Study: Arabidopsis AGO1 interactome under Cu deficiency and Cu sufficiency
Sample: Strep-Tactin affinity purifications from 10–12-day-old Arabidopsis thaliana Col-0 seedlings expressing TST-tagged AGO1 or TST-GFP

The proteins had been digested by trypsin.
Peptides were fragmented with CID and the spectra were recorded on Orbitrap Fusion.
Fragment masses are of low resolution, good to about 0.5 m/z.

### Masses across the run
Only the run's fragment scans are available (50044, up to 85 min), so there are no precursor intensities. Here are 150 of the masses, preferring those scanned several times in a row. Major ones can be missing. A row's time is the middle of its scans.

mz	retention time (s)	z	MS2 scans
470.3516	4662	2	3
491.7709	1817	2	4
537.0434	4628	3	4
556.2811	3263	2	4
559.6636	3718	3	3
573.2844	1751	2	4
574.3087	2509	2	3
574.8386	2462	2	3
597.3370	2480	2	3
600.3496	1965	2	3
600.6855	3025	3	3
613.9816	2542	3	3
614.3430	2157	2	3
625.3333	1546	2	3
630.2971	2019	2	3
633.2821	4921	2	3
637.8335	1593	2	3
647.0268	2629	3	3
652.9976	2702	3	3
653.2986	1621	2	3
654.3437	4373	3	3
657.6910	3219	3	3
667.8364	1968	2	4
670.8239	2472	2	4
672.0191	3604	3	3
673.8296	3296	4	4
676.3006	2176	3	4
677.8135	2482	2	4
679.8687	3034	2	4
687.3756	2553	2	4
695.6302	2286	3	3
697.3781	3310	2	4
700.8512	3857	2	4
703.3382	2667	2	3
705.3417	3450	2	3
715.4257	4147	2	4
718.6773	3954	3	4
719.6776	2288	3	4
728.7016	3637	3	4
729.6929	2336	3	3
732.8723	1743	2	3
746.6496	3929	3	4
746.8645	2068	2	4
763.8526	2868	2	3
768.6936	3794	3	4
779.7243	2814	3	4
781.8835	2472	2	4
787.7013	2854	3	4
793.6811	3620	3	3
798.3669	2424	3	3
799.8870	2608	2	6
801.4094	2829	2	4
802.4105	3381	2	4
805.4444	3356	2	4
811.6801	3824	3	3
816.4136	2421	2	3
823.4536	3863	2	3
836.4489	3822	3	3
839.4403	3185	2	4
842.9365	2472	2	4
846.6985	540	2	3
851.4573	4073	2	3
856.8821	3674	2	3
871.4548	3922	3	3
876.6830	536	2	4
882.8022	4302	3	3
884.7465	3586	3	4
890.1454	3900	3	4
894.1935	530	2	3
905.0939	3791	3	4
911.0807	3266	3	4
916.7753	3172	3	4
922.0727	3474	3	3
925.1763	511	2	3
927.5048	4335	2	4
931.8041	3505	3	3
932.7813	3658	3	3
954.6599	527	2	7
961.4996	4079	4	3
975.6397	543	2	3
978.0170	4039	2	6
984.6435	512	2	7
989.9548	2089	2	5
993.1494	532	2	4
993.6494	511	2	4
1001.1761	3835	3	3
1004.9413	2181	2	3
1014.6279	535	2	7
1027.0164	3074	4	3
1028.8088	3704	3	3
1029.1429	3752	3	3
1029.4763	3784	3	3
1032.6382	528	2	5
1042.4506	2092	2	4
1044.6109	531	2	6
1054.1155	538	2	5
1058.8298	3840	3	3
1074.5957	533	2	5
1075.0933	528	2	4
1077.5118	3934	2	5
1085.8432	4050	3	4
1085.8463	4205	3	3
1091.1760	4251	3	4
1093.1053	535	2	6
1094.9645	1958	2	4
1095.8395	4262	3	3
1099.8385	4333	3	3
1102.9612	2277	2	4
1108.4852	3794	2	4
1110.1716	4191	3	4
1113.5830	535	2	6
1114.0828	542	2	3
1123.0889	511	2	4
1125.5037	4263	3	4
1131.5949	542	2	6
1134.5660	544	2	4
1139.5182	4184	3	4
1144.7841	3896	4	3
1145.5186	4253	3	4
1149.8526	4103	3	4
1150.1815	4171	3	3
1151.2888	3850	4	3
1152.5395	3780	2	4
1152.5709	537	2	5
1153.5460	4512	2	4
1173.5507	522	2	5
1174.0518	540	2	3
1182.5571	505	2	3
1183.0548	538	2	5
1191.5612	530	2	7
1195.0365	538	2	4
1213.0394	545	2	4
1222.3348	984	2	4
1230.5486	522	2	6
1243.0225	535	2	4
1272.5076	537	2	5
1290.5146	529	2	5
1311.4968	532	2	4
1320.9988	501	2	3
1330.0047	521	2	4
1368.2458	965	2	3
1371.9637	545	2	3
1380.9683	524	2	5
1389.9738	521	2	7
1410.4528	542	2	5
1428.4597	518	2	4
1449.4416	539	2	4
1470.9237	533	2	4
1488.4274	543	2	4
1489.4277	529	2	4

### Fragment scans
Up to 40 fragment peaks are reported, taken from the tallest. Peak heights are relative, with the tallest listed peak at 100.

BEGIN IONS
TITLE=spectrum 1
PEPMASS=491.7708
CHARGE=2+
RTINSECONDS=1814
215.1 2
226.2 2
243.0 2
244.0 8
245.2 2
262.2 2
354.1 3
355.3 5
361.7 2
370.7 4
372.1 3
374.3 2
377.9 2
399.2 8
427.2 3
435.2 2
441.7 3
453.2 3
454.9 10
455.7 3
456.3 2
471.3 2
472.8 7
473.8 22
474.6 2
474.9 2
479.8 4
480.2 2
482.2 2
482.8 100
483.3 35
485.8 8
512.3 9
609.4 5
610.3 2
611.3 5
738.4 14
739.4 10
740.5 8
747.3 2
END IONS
Peak labels: 262.2 y2; 399.2 y3; 512.3 y4; 611.3 y5; 370.7 y6(2+); 372.1 b3; 471.3 b4; 244.0 y2-18; 354.1 b3-18; 453.2 b4-18; 215.1 a2; 482.8 prec-18(2+)
Best candidate: ELEVIHSR
Assignment confidence: high, 99%

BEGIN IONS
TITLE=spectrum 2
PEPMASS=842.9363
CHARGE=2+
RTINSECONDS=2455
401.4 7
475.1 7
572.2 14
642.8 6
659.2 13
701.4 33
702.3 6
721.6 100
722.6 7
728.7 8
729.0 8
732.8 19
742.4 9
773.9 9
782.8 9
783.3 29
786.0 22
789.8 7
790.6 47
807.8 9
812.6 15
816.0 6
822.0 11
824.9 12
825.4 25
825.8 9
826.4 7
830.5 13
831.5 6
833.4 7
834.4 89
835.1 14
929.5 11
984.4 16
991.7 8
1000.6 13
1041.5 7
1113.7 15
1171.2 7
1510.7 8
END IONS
Peak labels: 401.4 y3; 701.4 y6; 830.5 y7; 929.5 y8; 1000.6 y9; 1113.7 y10; 721.6 y13(2+); 786.0 y14(2+); 572.2 b5; 984.4 b9; 1041.5 b10; 642.8 b12(2+); 1510.7 b14; 834.4 prec-18(2+); 702.3 y6+i; 831.5 y7+i
Best candidate: NEGRDLAVEGNEIIR
Assignment confidence: high, 99%

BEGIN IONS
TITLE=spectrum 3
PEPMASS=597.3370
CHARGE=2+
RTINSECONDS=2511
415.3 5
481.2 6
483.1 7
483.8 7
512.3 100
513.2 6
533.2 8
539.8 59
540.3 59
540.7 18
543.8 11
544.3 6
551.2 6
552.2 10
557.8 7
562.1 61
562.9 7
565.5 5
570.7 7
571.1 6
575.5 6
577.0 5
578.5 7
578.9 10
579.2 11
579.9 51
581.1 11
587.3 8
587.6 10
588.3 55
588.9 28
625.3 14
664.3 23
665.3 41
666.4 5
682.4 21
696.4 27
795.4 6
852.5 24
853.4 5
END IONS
Peak labels: 415.3 y4; 512.3 y5; 625.3 y6; 696.4 y7; 795.4 y8; 852.5 y9; 682.4 b8; 481.2 b6-17; 551.2 b7-18; 552.2 b7-17; 664.3 b8-18; 665.3 b8-17; 588.3 prec-18(2+); 513.2 y5+i; 666.4 b8-17+i; 853.4 y9+i
Best candidate: GNGIGVALPPGNK
Assignment confidence: high, 99%

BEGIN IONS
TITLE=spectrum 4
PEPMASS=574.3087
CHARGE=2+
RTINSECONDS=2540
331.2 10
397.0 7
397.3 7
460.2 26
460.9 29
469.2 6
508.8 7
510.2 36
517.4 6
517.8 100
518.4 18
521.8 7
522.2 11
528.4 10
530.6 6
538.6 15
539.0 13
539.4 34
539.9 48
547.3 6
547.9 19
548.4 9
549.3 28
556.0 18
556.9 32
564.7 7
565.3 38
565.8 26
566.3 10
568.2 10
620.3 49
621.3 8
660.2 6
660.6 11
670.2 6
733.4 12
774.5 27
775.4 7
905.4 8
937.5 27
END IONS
Peak labels: 331.2 y3; 460.2 y4; 660.6 y6; 774.5 y7; 937.5 y8; 469.2 y8(2+); 517.8 y9(2+); 508.8 y9-18(2+); 670.2 b6-18; 547.3 a5; 565.3 prec-18(2+); 775.4 y7+i
Best candidate: LPYNSIEGVR
Assignment confidence: high, 99%

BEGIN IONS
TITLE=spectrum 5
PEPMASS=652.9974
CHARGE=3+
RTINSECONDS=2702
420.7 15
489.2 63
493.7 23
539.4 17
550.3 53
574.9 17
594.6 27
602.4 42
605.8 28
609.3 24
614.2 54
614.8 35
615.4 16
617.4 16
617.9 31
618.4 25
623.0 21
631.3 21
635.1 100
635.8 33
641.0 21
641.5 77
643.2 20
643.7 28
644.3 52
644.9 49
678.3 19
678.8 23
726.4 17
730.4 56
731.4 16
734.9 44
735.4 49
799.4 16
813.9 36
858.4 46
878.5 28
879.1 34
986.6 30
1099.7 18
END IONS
Peak labels: 489.2 y4; 602.4 y5; 730.4 y6; 813.9 y14(2+); 878.5 y15(2+); 986.6 b9; 493.7 b9(2+); 614.2 b11(2+); 678.8 b12(2+); 734.9 b13(2+); 799.4 b14(2+); 550.3 b10(2+) or y10(2+); 858.4 y7 or b7; 1099.7 y10 or b10; 731.4 y6+i
Best candidate: NSEELREGAIQQLENAR
Assignment confidence: high, 99%

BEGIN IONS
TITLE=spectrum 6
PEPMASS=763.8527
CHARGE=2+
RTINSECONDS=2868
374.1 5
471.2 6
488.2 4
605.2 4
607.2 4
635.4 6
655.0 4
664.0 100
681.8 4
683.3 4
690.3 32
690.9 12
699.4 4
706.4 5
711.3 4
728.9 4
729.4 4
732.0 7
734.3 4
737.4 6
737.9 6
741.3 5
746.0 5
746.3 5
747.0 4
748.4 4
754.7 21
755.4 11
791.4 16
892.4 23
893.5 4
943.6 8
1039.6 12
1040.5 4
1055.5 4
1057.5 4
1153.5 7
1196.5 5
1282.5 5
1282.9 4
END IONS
Peak labels: 734.3 y6; 791.4 y7; 892.4 y8; 1039.6 y9; 1153.5 y10; 690.3 y12(2+); 374.1 b3; 488.2 b4; 635.4 b5; 1196.5 b10; 471.2 b4-17; 607.2 a5; 754.7 prec-18(2+); 893.5 y8+i; 1040.5 y9+i
Best candidate: FPENFTGC[Carbamidomethyl]QDLAK
Assignment confidence: high, 99%

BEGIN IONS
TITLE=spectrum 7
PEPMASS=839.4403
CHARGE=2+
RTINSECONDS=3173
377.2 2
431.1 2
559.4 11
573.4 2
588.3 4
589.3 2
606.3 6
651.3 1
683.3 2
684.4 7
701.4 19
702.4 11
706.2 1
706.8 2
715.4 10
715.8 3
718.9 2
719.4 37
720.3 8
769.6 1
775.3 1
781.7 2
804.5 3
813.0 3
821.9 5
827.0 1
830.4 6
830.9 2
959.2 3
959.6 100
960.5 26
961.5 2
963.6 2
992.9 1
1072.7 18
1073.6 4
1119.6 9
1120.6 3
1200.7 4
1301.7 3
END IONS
Peak labels: 559.4 y4; 715.4 y6; 959.6 y8; 1072.7 y9; 1200.7 y10; 1301.7 y11; 606.3 b5; 719.4 b6; 963.6 b8; 1119.6 b10; 588.3 b5-18; 701.4 b6-18; 830.4 prec-18(2+); 720.3 b6+i; 960.5 y8+i; 1073.6 y9+i; 1120.6 b10+i
Best candidate: TFQTQIPFGVQQQR
Assignment confidence: high, 99%

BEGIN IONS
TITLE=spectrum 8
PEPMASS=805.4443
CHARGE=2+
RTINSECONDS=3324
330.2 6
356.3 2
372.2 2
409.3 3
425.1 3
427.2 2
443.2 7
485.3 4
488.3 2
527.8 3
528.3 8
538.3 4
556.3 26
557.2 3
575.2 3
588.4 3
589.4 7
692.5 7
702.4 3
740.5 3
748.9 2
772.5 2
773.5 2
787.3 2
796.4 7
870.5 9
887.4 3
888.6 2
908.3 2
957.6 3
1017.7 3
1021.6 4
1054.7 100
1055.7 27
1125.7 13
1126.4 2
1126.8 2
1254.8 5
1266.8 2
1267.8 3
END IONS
Peak labels: 488.3 y4; 589.4 y5; 702.4 y6; 773.5 y7; 870.5 y8; 957.6 y9; 1054.7 y10; 527.8 y10(2+); 1125.7 y11; 1254.8 y12; 692.5 y13(2+); 748.9 y14(2+); 356.3 b3; 485.3 b4; 556.3 b5; 740.5 b7; 1021.6 b10; 538.3 b5-18; 557.2 b5+i; 1055.7 y10+i
Best candidate: LLEEAPSPALTAELR
Assignment confidence: high, 99%

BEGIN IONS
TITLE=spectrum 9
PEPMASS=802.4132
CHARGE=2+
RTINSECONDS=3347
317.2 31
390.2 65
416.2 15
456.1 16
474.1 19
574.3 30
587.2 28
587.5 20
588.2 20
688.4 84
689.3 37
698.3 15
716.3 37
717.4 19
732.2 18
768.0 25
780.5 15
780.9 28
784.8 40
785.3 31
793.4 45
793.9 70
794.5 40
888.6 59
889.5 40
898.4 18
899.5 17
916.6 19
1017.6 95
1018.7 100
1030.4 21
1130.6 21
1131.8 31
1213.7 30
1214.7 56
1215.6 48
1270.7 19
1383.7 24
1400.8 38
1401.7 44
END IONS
Peak labels: 317.2 y3; 416.2 y4; 574.3 y6; 688.4 y7; 888.6 y9; 1017.6 y10; 1130.6 y11; 474.1 b5; 587.2 b6; 716.3 b7; 916.6 b9; 1030.4 b10; 1400.8 b14; 456.1 b5-18; 698.3 b7-18; 785.3 b8-18; 898.4 b9-18; 1270.7 b13-17; 1383.7 b14-17; 793.9 prec-18(2+); 689.3 y7+i; 717.4 b7+i; 889.5 y9+i
Best candidate: SAEDAIESLNGTVIGK
Assignment confidence: high, 99%

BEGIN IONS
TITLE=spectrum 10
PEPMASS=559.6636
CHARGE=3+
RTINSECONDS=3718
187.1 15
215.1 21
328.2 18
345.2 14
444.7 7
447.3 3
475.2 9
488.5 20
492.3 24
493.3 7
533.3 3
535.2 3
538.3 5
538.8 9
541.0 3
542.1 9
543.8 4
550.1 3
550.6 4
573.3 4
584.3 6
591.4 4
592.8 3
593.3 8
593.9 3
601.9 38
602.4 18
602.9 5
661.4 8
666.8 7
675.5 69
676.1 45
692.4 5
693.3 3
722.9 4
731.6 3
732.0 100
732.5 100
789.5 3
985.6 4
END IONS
Peak labels: 345.2 y3; 492.3 y4; 591.4 y5; 692.4 y6; 444.7 y8(2+); 601.9 y11(2+); 675.5 y12(2+); 732.0 y13(2+); 488.5 y13(3+); 215.1 b2; 328.2 b3; 661.4 b6; 789.5 b7; 985.6 b9; 543.8 b10(2+); 722.9 y13-18(2+); 584.3 b11-18(2+); 187.1 a2; 447.3 a4; 475.2 b4 or y4-17; 693.3 y6+i
Best candidate: TLLFGEKPVTVFGIR
Assignment confidence: high, 99%

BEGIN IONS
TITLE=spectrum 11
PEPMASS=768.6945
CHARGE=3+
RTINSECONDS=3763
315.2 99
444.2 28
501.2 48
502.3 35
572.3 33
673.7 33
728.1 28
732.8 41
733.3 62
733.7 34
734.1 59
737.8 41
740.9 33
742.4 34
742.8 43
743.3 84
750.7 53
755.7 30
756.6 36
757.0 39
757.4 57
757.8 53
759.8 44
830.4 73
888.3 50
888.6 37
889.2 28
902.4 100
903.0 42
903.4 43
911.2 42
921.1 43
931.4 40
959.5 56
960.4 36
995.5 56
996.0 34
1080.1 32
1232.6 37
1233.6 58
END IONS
Peak labels: 315.2 y3; 444.2 y4; 501.2 y5; 572.3 y6; 743.3 y8; 830.4 y9; 959.5 y10; 757.4 b7; 888.3 b8; 1232.6 b12; 673.7 b13(2+); 737.8 b14(2+); 902.4 b18(2+); 995.5 b20(2+); 960.4 y10+i
Best candidate: MGINPIMMSAGELESGNAGEPAK
Assignment confidence: fairly high, 90%

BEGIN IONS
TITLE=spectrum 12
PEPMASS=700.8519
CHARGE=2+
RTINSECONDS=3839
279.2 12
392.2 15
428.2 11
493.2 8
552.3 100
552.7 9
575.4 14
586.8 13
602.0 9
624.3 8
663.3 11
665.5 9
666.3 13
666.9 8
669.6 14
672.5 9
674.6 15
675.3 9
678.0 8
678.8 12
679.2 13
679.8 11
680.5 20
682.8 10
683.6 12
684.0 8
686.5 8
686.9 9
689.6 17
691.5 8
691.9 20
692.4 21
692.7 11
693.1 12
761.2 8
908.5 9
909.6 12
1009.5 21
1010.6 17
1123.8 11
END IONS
Peak labels: 428.2 y4; 575.4 y5; 908.5 y8; 1009.5 y9; 279.2 b2; 392.2 b3; 493.2 b4; 691.9 prec-18(2+)
Best candidate: M[Oxidation]MLTFSVFPSPK
Assignment confidence: medium, 75%
Also possible: MM[Oxidation]LTFSVFPSPK [very low, 25%]
The site of the modification is ambiguous.

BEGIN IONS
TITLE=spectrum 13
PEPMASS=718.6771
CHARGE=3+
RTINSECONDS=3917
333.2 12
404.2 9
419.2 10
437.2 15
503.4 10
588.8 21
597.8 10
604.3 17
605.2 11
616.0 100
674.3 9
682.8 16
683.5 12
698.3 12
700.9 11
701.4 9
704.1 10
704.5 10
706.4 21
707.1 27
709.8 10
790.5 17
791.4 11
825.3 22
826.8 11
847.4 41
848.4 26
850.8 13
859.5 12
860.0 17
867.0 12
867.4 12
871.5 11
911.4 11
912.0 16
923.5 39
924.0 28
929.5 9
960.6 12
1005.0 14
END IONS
Peak labels: 333.2 y2; 404.2 y3; 503.4 y4; 604.3 y5; 790.5 y6; 847.4 y7; 960.6 y8; 859.5 y17(2+); 437.2 b4; 706.4 b7; 597.8 b13(2+); 682.8 b15(2+); 826.8 b17(2+); 911.4 b19(2+); 588.8 b13-18(2+); 867.0 b18-18(2+); 791.4 y6+i; 848.4 y7+i
Best candidate: YDSAPATDGSGTALGWTVAWK
Assignment confidence: high, 99%

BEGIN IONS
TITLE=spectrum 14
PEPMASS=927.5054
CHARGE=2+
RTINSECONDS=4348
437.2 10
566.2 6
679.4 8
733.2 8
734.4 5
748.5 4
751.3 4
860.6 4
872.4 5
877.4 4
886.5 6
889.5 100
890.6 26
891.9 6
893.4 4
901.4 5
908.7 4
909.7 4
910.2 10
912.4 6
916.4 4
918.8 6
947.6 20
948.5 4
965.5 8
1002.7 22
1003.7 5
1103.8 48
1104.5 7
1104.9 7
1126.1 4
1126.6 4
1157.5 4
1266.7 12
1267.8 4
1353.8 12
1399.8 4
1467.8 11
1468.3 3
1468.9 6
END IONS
Peak labels: 437.2 y3; 566.2 y4; 679.4 y5; 889.5 y7; 1002.7 y8; 1103.8 y9; 1266.7 y10; 1353.8 y11; 1467.8 y12; 751.3 b7; 965.5 b9; 733.2 b7-18; 947.6 b9-18; 1399.8 b13-18; 890.6 y7+i; 1003.7 y8+i; 1267.8 y10+i
Best candidate: VTSVNSYTLPILEYVR
Assignment confidence: high, 99%

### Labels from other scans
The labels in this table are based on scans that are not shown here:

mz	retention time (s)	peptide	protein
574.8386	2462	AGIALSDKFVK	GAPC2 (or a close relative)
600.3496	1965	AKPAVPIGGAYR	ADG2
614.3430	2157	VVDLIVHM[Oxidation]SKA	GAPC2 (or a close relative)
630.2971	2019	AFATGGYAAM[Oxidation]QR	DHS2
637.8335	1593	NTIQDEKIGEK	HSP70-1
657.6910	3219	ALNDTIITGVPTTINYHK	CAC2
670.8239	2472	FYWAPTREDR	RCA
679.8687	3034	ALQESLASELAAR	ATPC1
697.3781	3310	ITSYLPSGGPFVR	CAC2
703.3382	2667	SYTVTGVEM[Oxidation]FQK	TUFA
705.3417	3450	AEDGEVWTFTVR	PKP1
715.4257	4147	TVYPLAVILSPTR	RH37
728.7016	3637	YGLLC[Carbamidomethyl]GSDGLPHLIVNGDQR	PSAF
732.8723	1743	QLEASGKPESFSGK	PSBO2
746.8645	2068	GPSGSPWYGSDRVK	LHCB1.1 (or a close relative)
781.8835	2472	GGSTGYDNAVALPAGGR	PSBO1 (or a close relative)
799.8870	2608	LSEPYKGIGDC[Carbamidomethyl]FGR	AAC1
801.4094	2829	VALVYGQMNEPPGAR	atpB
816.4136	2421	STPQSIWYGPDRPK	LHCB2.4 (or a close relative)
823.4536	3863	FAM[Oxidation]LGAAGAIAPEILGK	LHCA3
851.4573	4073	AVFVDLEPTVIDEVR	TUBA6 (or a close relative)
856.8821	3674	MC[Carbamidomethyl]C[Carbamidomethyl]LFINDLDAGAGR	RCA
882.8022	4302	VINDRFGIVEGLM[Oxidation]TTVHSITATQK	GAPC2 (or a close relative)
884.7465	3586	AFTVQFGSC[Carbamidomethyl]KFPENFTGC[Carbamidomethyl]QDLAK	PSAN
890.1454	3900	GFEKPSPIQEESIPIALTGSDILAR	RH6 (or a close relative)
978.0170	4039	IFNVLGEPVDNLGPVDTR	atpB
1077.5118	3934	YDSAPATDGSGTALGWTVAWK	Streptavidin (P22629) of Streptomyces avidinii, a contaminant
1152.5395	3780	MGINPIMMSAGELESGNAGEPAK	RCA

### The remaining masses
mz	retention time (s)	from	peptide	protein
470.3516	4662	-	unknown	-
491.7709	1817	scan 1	ELEVIHSR	LHCB1.1 (or a close relative)
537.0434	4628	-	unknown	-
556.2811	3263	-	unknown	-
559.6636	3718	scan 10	TLLFGEKPVTVFGIR	GAPC2 (or a close relative)
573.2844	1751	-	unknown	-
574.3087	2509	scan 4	LPYNSIEGVR	EMB1467
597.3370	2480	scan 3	GNGIGVALPPGNK	DXS
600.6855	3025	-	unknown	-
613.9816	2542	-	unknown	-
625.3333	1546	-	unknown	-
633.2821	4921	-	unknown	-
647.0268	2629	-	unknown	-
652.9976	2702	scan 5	NSEELREGAIQQLENAR	atpF
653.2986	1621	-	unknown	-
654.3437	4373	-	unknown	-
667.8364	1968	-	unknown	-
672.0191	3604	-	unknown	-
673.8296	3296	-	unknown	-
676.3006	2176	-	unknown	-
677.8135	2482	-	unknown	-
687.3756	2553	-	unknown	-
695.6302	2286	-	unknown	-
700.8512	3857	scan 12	M[Oxidation]MLTFSVFPSPK (site uncertain)	TUBB3 (or a close relative)
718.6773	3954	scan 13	YDSAPATDGSGTALGWTVAWK	Streptavidin (P22629) of Streptomyces avidinii, a contaminant
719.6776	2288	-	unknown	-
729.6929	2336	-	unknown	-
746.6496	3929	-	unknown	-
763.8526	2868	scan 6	FPENFTGC[Carbamidomethyl]QDLAK	PSAN
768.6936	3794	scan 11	MGINPIMMSAGELESGNAGEPAK	RCA
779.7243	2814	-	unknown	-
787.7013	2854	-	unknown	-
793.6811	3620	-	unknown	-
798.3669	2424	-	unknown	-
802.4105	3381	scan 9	SAEDAIESLNGTVIGK	RBP47B
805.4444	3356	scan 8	LLEEAPSPALTAELR	CAC2
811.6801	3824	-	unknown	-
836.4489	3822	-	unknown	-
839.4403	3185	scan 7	TFQTQIPFGVQQQR	EXA1
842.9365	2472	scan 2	NEGRDLAVEGNEIIR	rbcL
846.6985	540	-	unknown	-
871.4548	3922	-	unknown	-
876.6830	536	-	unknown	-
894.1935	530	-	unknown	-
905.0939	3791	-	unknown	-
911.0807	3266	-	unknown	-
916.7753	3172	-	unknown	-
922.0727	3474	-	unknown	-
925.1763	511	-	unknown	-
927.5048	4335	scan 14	VTSVNSYTLPILEYVR	CRC
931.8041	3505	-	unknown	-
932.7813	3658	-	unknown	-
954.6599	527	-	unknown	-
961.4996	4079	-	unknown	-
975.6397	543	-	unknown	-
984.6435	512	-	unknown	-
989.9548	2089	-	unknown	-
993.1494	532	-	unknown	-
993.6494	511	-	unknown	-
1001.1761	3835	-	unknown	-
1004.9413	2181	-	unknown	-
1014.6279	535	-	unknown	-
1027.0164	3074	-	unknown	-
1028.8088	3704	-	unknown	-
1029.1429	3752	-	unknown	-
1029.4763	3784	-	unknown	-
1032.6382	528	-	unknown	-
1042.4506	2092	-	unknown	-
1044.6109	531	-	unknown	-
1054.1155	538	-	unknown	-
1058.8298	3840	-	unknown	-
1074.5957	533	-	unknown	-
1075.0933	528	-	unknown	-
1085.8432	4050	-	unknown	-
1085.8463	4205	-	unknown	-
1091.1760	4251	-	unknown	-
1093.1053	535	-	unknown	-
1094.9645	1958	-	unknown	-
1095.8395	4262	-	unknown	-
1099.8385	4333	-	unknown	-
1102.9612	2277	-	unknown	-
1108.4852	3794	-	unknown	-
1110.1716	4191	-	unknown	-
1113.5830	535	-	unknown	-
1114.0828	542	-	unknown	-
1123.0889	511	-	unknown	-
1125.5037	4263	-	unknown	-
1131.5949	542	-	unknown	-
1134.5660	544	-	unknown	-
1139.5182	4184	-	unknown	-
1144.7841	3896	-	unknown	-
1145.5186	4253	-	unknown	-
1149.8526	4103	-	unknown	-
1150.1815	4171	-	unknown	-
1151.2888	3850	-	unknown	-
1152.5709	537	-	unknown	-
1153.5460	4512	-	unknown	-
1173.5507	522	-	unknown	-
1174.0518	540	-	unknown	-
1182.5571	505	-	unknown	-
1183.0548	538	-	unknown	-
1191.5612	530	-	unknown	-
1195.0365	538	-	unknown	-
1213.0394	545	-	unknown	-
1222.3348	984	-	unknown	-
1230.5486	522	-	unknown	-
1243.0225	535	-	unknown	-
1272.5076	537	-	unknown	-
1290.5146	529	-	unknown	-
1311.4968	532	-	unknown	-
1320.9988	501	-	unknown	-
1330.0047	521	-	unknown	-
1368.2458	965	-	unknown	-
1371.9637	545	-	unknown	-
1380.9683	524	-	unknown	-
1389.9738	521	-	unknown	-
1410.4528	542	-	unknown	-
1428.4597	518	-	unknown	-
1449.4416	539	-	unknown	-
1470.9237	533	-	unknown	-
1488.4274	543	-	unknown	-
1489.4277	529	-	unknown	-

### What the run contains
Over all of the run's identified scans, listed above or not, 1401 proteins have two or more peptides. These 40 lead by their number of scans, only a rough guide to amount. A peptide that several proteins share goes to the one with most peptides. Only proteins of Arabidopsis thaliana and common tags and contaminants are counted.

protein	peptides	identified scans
Ribulose bisphosphate carboxylase/oxygenase activase, chloroplastic (RCA, P10896)	55	239
Acetyl-CoA carboxylase 1 (ACC1, Q38970)	107	146
Trypsin (P00761, Sus scrofa), a common contaminant	12	141
ATP synthase subunit beta, chloroplastic (atpB, P19366)	40	131
Streptavidin (P22629, Streptomyces avidinii), a common contaminant	9	130
Oxygen-evolving enhancer protein 1-1, chloroplastic (PSBO1, P23321)	39	117
Biotin carboxylase, chloroplastic (CAC2, O04983)	42	110
Ribulose bisphosphate carboxylase large chain (rbcL, O03042)	48	109
Elongation factor 1-alpha 1 (A1, P0DH99)	34	100
Protein ESSENTIAL FOR POTEXVIRUS ACCUMULATION 1 (EXA1, Q9FMM3)	61	93
Heat shock 70 kDa protein 6, chloroplastic (HSP70-6, Q9STW6)	53	88
ATP synthase subunit alpha, chloroplastic (atpA, P56757)	34	76
Glyceraldehyde-3-phosphate dehydrogenase GAPC2, cytosolic (GAPC2, Q9FX54)	33	76
Alanine--tRNA ligase (ALATS, P36428)	62	74
Chaperone protein ClpC1, chloroplastic (CLPC1, Q9FI56)	47	66
Chlorophyll a-b binding protein 2, chloroplastic (LHCB1.1, P0CJ48) (or a close relative)	21	65
Heat shock 70 kDa protein 1 (HSP70-1, P22953)	42	63
Keratin, type II cytoskeletal 1 (KRT1, P04264, Homo sapiens), a common contaminant	41	62
Serine hydroxymethyltransferase 1, mitochondrial (SHM1, Q9SZJ5)	35	61
ADP,ATP carrier protein 1, mitochondrial (AAC1, P31167)	29	59
Serine/threonine-protein phosphatase BSL1 (BSL1, Q8L7U5)	42	58
Tubulin beta-4 chain (TUBB4, P24636)	26	56
Acetyl-coenzyme A carboxylase carboxyl transferase subunit alpha, chloroplastic (CAC3, Q9LD43)	40	54
Glucose-1-phosphate adenylyltransferase large subunit 1, chloroplastic (ADG2, P55229)	37	54
ATP-dependent zinc metalloprotease FTSH 2, chloroplastic (FTSH2, O80860)	32	54
Polyadenylate-binding protein RBP47A (RBP47A, F4I3B3)	20	53
Actin-7 (ACT7, P53492)	28	51
Alpha-glucan water dikinase 1, chloroplastic (GWD1, Q9SAC6)	41	50
Eukaryotic initiation factor 4A-1 (EIF4A1, P41376)	28	50
Eukaryotic translation initiation factor isoform 4G-1 (EIF(ISO)4G1, Q93ZT6)	40	48
Photosystem II CP43 reaction center protein (psbC, P56778)	15	48
Magnesium-chelatase subunit ChlI-1, chloroplastic (CHLI1, P16127)	33	47
Tubulin alpha-6 chain (TUBA6, P29511)	23	45
Uncharacterized protein (AXX17_At3g44550, A0A178V8C7)	37	44
Chaperonin 60 subunit alpha 1, chloroplastic (CPN60A1, P21238)	31	44
Phospho-2-dehydro-3-deoxyheptonate aldolase 2, chloroplastic (DHS2, Q00218)	28	44
ATP-dependent zinc metalloprotease FTSH 5, chloroplastic (FTSH5, Q9FH02)	27	44
Elongation factor Tu, chloroplastic (TUFA, P17745)	22	44
ATPase 2, plasma membrane-type (AHA2, P19456)	37	43
Eukaryotic translation initiation factor 4G (EIF4G, Q76E23)	36	43